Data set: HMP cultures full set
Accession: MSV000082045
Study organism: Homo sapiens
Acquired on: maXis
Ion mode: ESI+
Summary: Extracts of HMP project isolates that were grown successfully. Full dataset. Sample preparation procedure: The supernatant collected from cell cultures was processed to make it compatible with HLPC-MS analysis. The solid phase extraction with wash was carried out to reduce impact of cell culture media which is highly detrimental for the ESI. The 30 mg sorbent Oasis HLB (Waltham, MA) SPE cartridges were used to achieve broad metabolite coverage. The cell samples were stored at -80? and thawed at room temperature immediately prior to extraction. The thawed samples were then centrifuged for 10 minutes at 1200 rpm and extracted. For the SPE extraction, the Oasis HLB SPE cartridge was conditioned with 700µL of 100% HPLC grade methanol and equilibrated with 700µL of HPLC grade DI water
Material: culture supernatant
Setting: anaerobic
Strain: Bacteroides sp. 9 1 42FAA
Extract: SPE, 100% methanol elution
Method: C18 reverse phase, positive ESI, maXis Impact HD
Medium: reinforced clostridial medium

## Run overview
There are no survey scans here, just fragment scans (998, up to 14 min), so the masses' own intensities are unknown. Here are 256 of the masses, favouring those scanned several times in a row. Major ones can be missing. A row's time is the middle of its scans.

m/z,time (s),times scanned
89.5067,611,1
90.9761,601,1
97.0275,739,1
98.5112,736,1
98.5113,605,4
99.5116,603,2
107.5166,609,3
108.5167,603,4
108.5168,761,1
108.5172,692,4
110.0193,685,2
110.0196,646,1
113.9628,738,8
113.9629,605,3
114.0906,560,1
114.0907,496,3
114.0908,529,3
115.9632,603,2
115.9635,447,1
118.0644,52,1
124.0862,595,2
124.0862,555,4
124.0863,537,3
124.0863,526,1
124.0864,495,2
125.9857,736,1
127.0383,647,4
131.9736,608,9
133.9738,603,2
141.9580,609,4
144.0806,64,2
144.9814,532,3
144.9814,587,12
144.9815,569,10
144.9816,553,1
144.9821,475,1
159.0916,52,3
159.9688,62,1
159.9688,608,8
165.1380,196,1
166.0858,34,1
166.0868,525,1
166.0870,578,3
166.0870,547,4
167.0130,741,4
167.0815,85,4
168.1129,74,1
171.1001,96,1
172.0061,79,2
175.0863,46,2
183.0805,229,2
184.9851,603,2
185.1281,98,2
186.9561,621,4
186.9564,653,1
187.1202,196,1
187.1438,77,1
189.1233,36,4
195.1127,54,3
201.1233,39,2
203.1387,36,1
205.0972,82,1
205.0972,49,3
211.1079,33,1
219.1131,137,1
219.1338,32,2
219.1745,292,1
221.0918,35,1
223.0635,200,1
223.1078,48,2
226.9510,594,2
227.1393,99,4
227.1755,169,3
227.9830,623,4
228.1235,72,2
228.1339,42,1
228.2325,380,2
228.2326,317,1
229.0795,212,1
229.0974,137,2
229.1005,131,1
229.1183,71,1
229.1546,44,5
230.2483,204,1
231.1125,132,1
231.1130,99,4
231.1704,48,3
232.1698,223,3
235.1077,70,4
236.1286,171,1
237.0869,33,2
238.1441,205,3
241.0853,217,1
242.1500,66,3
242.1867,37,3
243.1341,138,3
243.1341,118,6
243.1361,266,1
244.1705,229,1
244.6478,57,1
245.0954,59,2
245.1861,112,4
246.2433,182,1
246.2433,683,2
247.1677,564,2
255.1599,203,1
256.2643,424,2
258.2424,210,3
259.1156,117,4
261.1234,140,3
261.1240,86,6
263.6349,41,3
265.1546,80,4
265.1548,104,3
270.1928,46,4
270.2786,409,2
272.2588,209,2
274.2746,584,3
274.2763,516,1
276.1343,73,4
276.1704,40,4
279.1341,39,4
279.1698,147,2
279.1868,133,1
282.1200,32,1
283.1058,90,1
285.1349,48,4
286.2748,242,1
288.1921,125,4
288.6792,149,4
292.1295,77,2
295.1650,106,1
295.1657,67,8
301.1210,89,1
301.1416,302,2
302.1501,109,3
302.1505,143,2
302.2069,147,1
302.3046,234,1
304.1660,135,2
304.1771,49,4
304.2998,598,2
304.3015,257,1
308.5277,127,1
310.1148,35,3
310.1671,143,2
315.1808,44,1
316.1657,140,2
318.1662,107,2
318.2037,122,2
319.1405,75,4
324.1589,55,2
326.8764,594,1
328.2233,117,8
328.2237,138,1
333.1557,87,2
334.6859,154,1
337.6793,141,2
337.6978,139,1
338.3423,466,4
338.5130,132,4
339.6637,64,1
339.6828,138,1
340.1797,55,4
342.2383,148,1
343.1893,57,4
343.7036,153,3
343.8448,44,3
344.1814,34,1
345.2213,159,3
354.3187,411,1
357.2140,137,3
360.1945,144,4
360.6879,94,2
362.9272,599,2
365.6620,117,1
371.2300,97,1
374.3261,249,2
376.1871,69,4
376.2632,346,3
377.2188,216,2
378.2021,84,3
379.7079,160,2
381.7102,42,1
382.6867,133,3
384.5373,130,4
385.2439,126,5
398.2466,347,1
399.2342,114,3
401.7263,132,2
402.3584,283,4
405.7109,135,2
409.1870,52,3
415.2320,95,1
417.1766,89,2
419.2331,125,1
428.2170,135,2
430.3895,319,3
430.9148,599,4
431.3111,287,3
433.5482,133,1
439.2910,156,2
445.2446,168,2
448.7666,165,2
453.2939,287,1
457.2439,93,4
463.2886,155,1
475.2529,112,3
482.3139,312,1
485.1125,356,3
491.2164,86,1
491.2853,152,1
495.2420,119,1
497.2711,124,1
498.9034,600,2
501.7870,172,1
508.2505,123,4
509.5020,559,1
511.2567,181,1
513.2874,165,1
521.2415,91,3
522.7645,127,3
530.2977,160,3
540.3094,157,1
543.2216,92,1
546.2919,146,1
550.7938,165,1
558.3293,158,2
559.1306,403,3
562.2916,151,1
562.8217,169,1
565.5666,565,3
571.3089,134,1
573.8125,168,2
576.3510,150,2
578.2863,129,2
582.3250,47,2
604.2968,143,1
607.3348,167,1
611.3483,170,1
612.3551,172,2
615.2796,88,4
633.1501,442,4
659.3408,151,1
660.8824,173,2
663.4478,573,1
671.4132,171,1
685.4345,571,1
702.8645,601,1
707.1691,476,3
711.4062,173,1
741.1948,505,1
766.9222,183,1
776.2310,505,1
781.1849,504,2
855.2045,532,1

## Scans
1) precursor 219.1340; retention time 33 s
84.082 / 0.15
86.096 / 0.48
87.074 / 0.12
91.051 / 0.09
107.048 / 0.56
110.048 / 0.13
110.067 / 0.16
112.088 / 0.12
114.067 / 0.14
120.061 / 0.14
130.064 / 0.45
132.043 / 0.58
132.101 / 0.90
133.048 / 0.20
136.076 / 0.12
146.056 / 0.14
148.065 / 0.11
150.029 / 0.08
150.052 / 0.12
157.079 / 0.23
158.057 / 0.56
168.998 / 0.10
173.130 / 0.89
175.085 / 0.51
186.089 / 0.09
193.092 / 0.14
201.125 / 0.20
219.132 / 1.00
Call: Assigned ions: 132.101 C6H14NO2+, 130.064 C9H8N+, 107.048 C7H7O+, 86.096 C5H12N+. [M+H]+ of C9H18N2O4; a weak lead is Serylleucine, CC(C)CC(NC(=O)C(N)CO)C(=O)O or something close to it.
Possible structures for C9H18N2O4 [M+H]+ (probability): Serylleucine, CC(C)CC(NC(=O)C(N)CO)C(=O)O: 0.23; Ser-Ile, CCC(C)C(NC(=O)C(N)CO)C(=O)O: 0.05; none of these: 0.72

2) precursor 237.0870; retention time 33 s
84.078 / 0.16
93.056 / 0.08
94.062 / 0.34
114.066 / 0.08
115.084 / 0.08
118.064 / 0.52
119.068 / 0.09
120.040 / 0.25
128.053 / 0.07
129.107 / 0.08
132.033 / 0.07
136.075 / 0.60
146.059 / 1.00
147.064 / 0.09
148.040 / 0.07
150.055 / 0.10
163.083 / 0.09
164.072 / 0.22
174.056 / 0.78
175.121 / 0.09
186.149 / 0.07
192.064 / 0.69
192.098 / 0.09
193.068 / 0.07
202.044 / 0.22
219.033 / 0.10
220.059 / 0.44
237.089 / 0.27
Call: Neutral losses: H3N (ammonia) to 220.059, CH3NO (formamide (or NH3 + CO)) to 192.064. [M+H]+ of C11H12N2O4. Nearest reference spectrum Formylkynurenine, NC(CC(=O)c1ccccc1NC=O)C(=O)O; the fit is partial, so an isomer is as likely.

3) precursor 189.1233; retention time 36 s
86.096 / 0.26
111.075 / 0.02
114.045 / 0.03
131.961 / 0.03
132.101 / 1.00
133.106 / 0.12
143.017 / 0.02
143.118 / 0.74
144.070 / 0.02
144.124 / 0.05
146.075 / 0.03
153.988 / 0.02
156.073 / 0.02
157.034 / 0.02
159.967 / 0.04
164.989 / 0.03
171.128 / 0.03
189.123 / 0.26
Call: Assigned product ions: 143.118 C7H15N2O+, 132.101 C6H14NO2+, 86.096 C5H12N+. Putatively Gly-Leu (C8H16N2O3, [M+H]+): CC(C)CC(NC(=O)CN)C(=O)O Isomers are not excluded.

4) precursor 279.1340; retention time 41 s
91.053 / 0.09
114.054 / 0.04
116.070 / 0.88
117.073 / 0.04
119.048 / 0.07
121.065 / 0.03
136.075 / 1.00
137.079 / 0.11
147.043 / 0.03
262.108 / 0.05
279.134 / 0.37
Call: Assigned ions: 136.075 C8H10NO+, 116.070 C5H10NO2+. Neutral formula C14H18N2O4 ([M+H]+); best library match tyrosyl-proline, SMILES NC(Cc1ccc(O)cc1)C(=O)N1CCCC1C(=O)O.

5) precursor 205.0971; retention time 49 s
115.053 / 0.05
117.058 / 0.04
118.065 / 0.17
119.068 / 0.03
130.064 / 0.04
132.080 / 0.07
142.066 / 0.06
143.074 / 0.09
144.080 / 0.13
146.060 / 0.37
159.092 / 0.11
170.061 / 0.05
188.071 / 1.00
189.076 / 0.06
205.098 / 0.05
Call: The precursor loses H3N (ammonia) to 188.071. Tryptophan, C11H12N2O2, [M+H]+, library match (level 2). SMILES NC(Cc1c[nH]c2ccccc12)C(=O)O The isomer O=C(O)CNCc1c[nH]c2ccccc12 fits about as well.

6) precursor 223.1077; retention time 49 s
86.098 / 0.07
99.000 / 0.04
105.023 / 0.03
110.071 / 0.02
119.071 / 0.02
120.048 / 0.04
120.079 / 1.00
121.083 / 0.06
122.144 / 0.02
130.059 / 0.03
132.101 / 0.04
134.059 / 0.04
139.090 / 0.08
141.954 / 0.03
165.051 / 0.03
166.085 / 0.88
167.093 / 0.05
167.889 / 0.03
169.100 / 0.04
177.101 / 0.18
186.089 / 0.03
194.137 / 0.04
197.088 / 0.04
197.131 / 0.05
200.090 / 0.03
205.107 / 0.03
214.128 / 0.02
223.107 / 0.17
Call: Peaks explained: 177.101 C10H13N2O+, 166.085 C9H12NO2+, 120.079 C8H10N+. Likely Glycyl-phenylalanine, NCC(=O)NC(Cc1ccccc1)C(=O)O or a close isomer (C11H14N2O3, [M+H]+).

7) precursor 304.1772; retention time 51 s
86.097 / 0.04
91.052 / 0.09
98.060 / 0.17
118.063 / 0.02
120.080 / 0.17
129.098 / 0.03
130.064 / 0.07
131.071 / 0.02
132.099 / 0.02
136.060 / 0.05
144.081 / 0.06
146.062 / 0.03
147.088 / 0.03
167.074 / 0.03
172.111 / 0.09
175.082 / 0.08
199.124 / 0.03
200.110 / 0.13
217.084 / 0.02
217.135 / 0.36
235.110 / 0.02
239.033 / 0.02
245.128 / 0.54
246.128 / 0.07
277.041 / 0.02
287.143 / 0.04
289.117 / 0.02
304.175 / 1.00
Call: Assigned ions: 245.128 C14H17N2O2+, 120.080 C8H10N+. Likely N=C(N)NCCCC1NC(=O)C(Cc2ccccc2)NC1=O or a close isomer (C15H21N5O2, [M+H]+).

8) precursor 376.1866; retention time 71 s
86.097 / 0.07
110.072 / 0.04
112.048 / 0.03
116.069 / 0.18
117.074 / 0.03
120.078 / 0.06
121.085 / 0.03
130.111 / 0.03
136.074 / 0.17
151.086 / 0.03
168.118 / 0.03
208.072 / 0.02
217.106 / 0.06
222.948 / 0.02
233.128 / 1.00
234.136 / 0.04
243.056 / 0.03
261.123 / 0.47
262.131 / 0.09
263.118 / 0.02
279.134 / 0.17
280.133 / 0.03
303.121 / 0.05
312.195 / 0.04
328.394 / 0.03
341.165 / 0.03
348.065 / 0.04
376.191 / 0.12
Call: Assigned ions: 261.123 C14H17N2O3+, 233.128 C13H17N2O2+. Likely Pro-Tyr-Pro, O=C(NC(Cc1ccc(O)cc1)C(=O)N1CCCC1C(=O)O)C1CCCN1 or a close isomer (C19H25N3O5, [M+H]+).

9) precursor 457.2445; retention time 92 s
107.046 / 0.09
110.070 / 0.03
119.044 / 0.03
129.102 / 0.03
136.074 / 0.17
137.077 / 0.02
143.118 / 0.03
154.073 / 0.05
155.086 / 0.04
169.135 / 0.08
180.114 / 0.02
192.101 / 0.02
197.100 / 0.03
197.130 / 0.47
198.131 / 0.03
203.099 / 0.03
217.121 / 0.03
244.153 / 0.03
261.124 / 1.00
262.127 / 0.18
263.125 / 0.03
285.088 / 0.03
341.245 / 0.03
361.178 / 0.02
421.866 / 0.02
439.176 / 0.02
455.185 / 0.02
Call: [M+H]+ of C24H32N4O5; a weak lead is Mabetailiamide, CC(C)C1NC(=O)C2CCCN2C(=O)C(Cc2ccc(O)cc2)NC(=O)C2CCCN2C1=O or something close to it. Class: Carboxylic acids and derivatives.

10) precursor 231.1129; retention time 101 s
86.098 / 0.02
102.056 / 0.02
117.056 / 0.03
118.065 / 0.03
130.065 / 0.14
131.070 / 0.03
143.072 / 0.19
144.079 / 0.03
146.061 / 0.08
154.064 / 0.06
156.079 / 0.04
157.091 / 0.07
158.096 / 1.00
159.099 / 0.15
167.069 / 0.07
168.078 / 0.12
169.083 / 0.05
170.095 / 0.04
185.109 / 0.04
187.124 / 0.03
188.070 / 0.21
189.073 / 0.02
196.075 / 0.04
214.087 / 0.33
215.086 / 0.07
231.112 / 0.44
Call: The precursor loses H3N (ammonia) to 214.087. Level 2: Tetrahydroharman-3-carboxylic acid | C13H14N2O2 | [M+H]+ | CC1NC(C(=O)O)Cc2c1[nH]c1ccccc21

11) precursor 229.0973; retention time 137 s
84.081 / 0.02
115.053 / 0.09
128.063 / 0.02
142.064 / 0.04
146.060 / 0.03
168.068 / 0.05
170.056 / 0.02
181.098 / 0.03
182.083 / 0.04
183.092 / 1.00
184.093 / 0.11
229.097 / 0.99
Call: Assigned ions: 183.092 C12H11N2+, 142.064 C10H8N+, 115.053 C9H7+. Likely CC1=NC(C(=O)O)Cc2c1[nH]c1ccccc21 (C13H12N2O2, [M+H]+).
Possible structures for C13H12N2O2 [M+H]+ (probability): CC1=NC(C(=O)O)Cc2c1[nH]c1ccccc21: 0.72; none of these: 0.28

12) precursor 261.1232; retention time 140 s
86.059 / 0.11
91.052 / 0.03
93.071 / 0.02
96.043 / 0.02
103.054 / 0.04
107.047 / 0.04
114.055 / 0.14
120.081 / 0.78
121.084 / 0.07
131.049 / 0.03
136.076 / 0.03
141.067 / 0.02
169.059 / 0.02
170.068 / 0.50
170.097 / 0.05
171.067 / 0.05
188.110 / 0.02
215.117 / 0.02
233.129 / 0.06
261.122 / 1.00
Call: Fragments: 233.129 C13H17N2O2+, 120.081 C8H10N+, 114.055 C5H8NO2+, 103.054 C8H7+. Tentative: cyclo(Phe-4-Hyp) (C14H16N2O3, [M+H]+), O=C1NC(Cc2ccccc2)C(=O)N2CC(O)CC12, or a close isomer.

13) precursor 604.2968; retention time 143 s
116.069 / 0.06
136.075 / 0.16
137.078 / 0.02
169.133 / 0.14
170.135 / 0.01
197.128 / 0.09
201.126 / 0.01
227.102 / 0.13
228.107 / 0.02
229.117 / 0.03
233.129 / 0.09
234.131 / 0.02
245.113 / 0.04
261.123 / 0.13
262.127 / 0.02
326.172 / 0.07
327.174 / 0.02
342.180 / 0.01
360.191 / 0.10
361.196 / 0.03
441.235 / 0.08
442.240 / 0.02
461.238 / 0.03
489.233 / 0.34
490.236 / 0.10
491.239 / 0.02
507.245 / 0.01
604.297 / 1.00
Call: Assigned product ions: 489.233 C24H33N4O7+, 169.133 C9H17N2O+, 136.075 C8H10NO+. Likely beta-casochemotide-1, CC(C)C(NC(=O)C1CCCN1C(=O)C(N)Cc1ccc(O)cc1)C(=O)NC(CCC(=O)O)C(=O)N1CCCC1C(=O)O or a close isomer (C29H41N5O9, [M+H]+). Class: Polypeptides.

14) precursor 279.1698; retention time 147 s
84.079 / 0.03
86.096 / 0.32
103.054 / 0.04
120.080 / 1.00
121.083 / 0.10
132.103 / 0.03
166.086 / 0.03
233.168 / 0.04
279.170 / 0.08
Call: Neutral formula C15H22N2O3 ([M+H]+); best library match H-Phe-Leu-OH, SMILES OC(=O)C(CC(C)C)NC(=O)C(N)Cc1ccccc1. The spectrum does not separate it from Phenylalanylisoleucine (CCC(C)C(NC(=O)C(N)Cc1ccccc1)C(=O)O).

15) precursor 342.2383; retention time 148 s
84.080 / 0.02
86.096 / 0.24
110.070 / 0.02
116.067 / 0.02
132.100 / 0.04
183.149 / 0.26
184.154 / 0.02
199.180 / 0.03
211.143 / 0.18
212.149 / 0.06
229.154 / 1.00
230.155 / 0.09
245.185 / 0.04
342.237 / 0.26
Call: Fragments: 229.154 C11H21N2O3+, 183.149 C10H19N2O+. Formula C17H31N3O4, ion [M+H]+. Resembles diprotin A (CCC(C)C(N)C(=O)N1CCCC1C(=O)NC(C(=O)O)C(C)CC) but not peak for peak; possibly an isomer.

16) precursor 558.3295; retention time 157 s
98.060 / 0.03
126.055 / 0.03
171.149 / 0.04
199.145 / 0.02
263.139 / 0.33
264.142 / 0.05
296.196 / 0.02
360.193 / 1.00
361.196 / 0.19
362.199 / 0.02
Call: Assigned ions: 360.193 C19H26N3O4+, 263.139 C14H19N2O3+. Likely CC(C)C(N)C(=O)NC(C(=O)N1CCCC1C(=O)N1CCCC1C(=O)NC(Cc1ccccc1)C(=O)O)C(C)C or a close isomer (C29H43N5O6, [M+H]+).

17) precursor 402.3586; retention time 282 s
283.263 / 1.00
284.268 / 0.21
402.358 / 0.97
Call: Likely 2-hexadecanoyloxyethyl-bis(2-hydroxyethyl)-methylazanium, CCCCCCCCCCCCCCCC(=O)OCC[N+](C)(CCO)CCO or a close isomer (C23H48NO4, [M]+).

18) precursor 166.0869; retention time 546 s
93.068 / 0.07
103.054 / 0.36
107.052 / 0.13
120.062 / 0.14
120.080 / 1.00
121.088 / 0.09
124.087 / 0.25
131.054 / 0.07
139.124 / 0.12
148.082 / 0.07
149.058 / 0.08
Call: Neutral losses: CH2O2 (formic acid (or H2O + CO)) to 120.080. Marker ions: 120.080 phenylalanine immonium. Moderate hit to Phenylalanine, NC(Cc1ccccc1)C(=O)O; C9H11NO2 as [M+H]+. The formula is firmer than the structure.

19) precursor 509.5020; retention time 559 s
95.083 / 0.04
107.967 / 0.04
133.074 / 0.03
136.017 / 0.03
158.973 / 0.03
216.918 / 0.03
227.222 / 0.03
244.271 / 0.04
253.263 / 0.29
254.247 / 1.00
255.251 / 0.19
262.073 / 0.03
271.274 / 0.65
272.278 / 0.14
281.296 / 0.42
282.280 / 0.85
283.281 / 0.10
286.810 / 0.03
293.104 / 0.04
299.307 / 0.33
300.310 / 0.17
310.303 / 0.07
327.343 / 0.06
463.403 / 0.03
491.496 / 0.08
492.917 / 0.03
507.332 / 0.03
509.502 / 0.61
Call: [M+H]+ of C32H64N2O2; a weak lead is N-[2-(tetradecanoylamino)ethyl]hexadecanamide, CCCCCCCCCCCCCCCC(=O)NCCNC(=O)CCCCCCCCCCCCC or something close to it. This scan alone may not settle the call.

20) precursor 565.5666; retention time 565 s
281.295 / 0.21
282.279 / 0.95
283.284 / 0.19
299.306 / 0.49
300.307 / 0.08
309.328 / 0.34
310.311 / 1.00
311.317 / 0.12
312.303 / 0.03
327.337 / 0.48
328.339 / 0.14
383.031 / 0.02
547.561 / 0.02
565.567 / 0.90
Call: Fragment formulas: 310.311 C20H40NO+, 299.306 C18H39N2O+, 282.279 C18H36NO+. Likely N-[2-(hexadecanoylamino)ethyl]octadecanamide, CCCCCCCCCCCCCCCCCC(=O)NCCNC(=O)CCCCCCCCCCCCCCC or a close isomer (C36H72N2O2, [M+H]+).

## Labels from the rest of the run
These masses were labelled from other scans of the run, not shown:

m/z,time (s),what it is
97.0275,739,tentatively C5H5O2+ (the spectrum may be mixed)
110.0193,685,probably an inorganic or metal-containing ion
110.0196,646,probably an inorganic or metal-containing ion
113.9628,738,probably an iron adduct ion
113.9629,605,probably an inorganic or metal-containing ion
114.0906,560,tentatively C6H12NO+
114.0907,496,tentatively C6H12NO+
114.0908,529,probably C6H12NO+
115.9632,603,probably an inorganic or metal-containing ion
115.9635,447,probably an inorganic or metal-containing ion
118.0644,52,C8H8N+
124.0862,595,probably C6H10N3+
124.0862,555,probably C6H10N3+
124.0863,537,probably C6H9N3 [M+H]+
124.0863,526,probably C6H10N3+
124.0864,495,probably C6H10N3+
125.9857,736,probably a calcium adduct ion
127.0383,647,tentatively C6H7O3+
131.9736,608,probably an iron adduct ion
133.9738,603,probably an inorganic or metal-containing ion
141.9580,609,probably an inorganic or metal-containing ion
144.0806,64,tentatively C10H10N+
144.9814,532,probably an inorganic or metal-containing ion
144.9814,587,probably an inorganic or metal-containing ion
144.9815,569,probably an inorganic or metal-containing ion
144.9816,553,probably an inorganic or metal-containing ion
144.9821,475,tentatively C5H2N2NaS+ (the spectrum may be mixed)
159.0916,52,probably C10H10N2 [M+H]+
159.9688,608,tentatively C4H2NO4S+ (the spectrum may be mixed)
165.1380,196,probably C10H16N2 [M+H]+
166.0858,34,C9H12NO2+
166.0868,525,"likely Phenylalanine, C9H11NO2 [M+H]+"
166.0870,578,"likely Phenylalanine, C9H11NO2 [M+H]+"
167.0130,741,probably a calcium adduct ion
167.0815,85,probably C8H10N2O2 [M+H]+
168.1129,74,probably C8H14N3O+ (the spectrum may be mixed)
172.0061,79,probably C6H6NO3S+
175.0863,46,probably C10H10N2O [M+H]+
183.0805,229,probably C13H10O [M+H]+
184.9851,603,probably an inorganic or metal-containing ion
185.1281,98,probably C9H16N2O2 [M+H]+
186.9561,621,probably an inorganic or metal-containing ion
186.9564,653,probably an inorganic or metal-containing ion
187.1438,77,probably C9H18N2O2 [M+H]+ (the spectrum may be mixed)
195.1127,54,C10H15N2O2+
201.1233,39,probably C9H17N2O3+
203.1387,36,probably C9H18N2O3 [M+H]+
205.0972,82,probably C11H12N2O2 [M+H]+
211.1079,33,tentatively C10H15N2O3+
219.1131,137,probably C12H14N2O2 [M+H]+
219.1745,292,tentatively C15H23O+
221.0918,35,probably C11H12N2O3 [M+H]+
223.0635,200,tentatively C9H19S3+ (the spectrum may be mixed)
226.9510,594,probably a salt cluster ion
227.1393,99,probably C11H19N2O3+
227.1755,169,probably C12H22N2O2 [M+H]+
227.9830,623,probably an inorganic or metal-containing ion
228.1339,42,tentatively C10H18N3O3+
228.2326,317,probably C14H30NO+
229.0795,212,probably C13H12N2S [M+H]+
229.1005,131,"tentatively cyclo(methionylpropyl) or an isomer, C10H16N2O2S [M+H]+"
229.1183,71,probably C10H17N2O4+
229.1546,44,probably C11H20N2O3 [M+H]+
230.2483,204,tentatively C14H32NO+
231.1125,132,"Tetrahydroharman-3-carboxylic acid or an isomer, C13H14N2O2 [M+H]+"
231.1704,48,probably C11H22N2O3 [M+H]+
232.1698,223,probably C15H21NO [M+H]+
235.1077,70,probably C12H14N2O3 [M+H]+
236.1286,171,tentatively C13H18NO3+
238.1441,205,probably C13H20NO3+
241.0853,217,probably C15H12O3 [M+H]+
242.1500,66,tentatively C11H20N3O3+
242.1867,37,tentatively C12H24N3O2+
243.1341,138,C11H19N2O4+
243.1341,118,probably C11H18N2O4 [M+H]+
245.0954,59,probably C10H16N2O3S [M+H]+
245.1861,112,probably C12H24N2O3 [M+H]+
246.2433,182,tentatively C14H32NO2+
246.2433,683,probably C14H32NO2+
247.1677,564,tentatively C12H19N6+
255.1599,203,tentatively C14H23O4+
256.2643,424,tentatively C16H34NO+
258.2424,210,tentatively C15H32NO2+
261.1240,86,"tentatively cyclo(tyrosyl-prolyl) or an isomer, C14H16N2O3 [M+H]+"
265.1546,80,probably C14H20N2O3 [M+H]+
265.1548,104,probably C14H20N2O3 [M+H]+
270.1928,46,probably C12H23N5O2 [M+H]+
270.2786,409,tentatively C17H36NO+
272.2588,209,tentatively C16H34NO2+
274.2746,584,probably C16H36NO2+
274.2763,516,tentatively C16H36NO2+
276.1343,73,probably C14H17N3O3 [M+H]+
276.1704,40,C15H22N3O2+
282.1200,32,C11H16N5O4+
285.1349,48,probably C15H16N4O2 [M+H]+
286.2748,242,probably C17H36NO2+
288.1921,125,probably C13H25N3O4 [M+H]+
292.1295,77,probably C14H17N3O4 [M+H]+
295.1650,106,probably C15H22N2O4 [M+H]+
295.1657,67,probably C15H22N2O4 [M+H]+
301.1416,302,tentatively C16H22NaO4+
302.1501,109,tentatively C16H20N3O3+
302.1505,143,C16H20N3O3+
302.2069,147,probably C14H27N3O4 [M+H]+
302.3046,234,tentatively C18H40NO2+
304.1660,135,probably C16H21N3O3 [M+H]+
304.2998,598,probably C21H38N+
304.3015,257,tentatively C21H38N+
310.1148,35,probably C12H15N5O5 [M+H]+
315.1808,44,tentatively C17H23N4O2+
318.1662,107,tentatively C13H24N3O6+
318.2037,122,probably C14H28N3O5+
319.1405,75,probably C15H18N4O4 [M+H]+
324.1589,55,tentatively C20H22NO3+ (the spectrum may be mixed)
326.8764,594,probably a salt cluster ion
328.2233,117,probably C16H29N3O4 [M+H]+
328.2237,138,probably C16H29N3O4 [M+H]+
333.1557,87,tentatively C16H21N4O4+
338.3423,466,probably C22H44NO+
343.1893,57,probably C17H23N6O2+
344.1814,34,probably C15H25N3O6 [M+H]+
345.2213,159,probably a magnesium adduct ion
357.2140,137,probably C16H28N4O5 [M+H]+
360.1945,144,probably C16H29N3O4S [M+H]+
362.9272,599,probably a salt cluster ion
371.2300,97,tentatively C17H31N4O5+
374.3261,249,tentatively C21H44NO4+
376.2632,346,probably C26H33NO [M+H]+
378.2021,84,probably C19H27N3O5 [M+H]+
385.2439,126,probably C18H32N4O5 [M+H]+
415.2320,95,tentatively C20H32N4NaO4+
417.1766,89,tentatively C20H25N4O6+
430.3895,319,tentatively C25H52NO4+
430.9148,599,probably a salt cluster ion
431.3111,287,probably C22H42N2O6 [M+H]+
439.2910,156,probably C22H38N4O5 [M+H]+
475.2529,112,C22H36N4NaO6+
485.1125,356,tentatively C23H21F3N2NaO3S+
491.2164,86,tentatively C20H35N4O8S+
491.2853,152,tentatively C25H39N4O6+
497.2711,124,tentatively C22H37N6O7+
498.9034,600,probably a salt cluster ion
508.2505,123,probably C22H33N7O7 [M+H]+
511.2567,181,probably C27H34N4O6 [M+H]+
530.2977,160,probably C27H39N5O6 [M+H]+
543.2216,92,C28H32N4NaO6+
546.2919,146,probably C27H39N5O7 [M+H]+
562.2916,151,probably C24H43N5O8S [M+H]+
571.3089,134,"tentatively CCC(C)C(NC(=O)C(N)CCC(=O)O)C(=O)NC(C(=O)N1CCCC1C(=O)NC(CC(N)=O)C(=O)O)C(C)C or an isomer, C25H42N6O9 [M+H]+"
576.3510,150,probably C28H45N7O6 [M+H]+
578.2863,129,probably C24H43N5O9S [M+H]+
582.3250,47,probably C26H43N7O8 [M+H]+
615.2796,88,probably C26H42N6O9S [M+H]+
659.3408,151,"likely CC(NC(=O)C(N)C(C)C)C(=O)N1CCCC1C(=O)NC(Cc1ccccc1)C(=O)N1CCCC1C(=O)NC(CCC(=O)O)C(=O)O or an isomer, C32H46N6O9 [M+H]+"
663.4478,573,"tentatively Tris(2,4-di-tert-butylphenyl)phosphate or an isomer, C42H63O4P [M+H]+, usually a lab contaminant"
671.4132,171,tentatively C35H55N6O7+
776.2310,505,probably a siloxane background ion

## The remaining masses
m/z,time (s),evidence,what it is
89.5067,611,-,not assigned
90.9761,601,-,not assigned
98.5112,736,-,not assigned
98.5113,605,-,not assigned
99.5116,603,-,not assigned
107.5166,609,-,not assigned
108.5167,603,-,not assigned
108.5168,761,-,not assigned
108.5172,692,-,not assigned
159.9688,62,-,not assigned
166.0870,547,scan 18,"tentatively Phenylalanine or an isomer, C9H11NO2 [M+H]+"
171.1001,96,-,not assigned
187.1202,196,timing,probably [M+Na]+ of the molecule that gives 165.1380 (C10H16N2)
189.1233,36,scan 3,"putatively Gly-Leu or an isomer, C8H16N2O3 [M+H]+"
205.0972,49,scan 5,"putatively Tryptophan or an isomer, C11H12N2O2 [M+H]+"
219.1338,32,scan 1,"tentatively Serylleucine or an isomer, C9H18N2O4 [M+H]+"
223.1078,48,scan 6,"likely Glycyl-phenylalanine or an isomer, C11H14N2O3 [M+H]+"
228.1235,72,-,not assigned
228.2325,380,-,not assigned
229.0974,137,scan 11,"likely CC1=NC(C(=O)O)Cc2c1[nH]c1ccccc21, C13H12N2O2 [M+H]+"
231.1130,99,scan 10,"putatively Tetrahydroharman-3-carboxylic acid, C13H14N2O2 [M+H]+"
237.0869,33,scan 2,"tentatively Formylkynurenine or an isomer, C11H12N2O4 [M+H]+"
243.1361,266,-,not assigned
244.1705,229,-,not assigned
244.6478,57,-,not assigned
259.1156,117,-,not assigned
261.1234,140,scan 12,"tentatively cyclo(Phe-4-Hyp) or an isomer, C14H16N2O3 [M+H]+"
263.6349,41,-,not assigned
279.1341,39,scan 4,"putatively tyrosyl-proline, C14H18N2O4 [M+H]+"
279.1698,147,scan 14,"putatively H-Phe-Leu-OH or an isomer, C15H22N2O3 [M+H]+"
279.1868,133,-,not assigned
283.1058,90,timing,probably [M+Na]+ of the molecule that gives 261.1240 (tentatively cyclo(tyrosyl-prolyl) or an isomer)
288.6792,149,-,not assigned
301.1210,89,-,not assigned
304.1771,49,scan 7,"likely N=C(N)NCCCC1NC(=O)C(Cc2ccccc2)NC1=O or an isomer, C15H21N5O2 [M+H]+"
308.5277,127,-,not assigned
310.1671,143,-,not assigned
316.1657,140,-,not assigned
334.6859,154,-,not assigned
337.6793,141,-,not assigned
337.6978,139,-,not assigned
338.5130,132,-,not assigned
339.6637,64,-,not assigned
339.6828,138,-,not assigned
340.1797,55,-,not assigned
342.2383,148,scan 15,"tentatively diprotin A or an isomer, C17H31N3O4 [M+H]+"
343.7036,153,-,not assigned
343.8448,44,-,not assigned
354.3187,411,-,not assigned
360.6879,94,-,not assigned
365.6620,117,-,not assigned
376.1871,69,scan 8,"likely Pro-Tyr-Pro or an isomer, C19H25N3O5 [M+H]+"
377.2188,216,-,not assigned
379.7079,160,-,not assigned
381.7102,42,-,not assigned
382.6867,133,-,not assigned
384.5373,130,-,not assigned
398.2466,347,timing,probably [M+Na]+ of the molecule that gives 376.2632 (C26H33NO)
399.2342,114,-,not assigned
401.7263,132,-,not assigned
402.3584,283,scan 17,"likely 2-hexadecanoyloxyethyl-bis(2-hydroxyethyl)-methylazanium or an isomer, C23H48NO4 [M]+, usually a lab contaminant"
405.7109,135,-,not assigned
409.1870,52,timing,probably [2M+H]+ of the molecule that gives 205.0972 (putatively Tryptophan or an isomer)
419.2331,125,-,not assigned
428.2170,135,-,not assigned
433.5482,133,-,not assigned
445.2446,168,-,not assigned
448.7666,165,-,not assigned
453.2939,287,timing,probably [M+Na]+ of the molecule that gives 431.3111 (C22H42N2O6)
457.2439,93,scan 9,"tentatively Mabetailiamide or an isomer, C24H32N4O5 [M+H]+"
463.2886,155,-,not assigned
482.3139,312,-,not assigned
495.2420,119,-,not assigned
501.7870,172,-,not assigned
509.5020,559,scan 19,"tentatively N-[2-(tetradecanoylamino)ethyl]hexadecanamide or an isomer, C32H64N2O2 [M+H]+, usually a lab contaminant"
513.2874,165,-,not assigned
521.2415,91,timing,probably [2M+H]+ of the molecule that gives 261.1240 (tentatively cyclo(tyrosyl-prolyl) or an isomer)
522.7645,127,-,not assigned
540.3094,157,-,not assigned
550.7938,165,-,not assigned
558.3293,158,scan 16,"likely CC(C)C(N)C(=O)NC(C(=O)N1CCCC1C(=O)N1CCCC1C(=O)NC(Cc1ccccc1)C(=O)O)C(C)C or an isomer, C29H43N5O6 [M+H]+"
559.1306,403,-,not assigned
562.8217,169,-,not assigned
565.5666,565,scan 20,"likely N-[2-(hexadecanoylamino)ethyl]octadecanamide or an isomer, C36H72N2O2 [M+H]+, usually a lab contaminant"
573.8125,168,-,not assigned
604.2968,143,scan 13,"likely beta-casochemotide-1 or an isomer, C29H41N5O9 [M+H]+"
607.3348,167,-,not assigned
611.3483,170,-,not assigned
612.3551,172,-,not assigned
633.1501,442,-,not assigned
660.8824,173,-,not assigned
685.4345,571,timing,"probably [M+Na]+ of the molecule that gives 663.4478 (tentatively Tris(2,4-di-tert-butylphenyl)phosphate or an isomer), usually a lab contaminant"
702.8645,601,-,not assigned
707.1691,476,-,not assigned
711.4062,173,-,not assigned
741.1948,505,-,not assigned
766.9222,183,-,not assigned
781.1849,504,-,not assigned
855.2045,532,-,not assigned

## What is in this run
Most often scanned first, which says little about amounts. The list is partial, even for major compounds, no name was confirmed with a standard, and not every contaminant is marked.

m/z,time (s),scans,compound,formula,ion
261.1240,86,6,tentatively cyclo(tyrosyl-prolyl) or an isomer,C14H16N2O3,[M+H]+
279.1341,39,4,putatively tyrosyl-proline,C14H18N2O4,[M+H]+
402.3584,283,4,"likely 2-hexadecanoyloxyethyl-bis(2-hydroxyethyl)-methylazanium or an isomer, usually a lab contaminant",C23H48NO4,[M]+
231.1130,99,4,putatively Tetrahydroharman-3-carboxylic acid,C13H14N2O2,[M+H]+
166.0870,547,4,tentatively Phenylalanine or an isomer,C9H11NO2,[M+H]+
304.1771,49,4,likely N=C(N)NCCCC1NC(=O)C(Cc2ccccc2)NC1=O or an isomer,C15H21N5O2,[M+H]+
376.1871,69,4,likely Pro-Tyr-Pro or an isomer,C19H25N3O5,[M+H]+
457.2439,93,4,tentatively Mabetailiamide or an isomer,C24H32N4O5,[M+H]+
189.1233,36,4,putatively Gly-Leu or an isomer,C8H16N2O3,[M+H]+
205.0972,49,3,putatively Tryptophan or an isomer,C11H12N2O2,[M+H]+
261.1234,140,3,tentatively cyclo(Phe-4-Hyp) or an isomer,C14H16N2O3,[M+H]+
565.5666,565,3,"likely N-[2-(hexadecanoylamino)ethyl]octadecanamide or an isomer, usually a lab contaminant",C36H72N2O2,[M+H]+
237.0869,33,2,tentatively Formylkynurenine or an isomer,C11H12N2O4,[M+H]+
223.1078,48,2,likely Glycyl-phenylalanine or an isomer,C11H14N2O3,[M+H]+
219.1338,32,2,tentatively Serylleucine or an isomer,C9H18N2O4,[M+H]+
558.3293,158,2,likely CC(C)C(N)C(=O)NC(C(=O)N1CCCC1C(=O)N1CCCC1C(=O)NC(Cc1ccccc1)C(=O)O)C(C)C or an isomer,C29H43N5O6,[M+H]+
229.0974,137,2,likely CC1=NC(C(=O)O)Cc2c1[nH]c1ccccc21,C13H12N2O2,[M+H]+
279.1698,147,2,putatively H-Phe-Leu-OH or an isomer,C15H22N2O3,[M+H]+
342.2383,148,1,tentatively diprotin A or an isomer,C17H31N3O4,[M+H]+
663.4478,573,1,"tentatively Tris(2,4-di-tert-butylphenyl)phosphate or an isomer, usually a lab contaminant",C42H63O4P,[M+H]+
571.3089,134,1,tentatively CCC(C)C(NC(=O)C(N)CCC(=O)O)C(=O)NC(C(=O)N1CCCC1C(=O)NC(CC(N)=O)C(=O)O)C(C)C or an isomer,C25H42N6O9,[M+H]+
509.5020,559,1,"tentatively N-[2-(tetradecanoylamino)ethyl]hexadecanamide or an isomer, usually a lab contaminant",C32H64N2O2,[M+H]+
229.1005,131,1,tentatively cyclo(methionylpropyl) or an isomer,C10H16N2O2S,[M+H]+
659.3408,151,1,likely CC(NC(=O)C(N)C(C)C)C(=O)N1CCCC1C(=O)NC(Cc1ccccc1)C(=O)N1CCCC1C(=O)NC(CCC(=O)O)C(=O)O or an isomer,C32H46N6O9,[M+H]+
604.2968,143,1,likely beta-casochemotide-1 or an isomer,C29H41N5O9,[M+H]+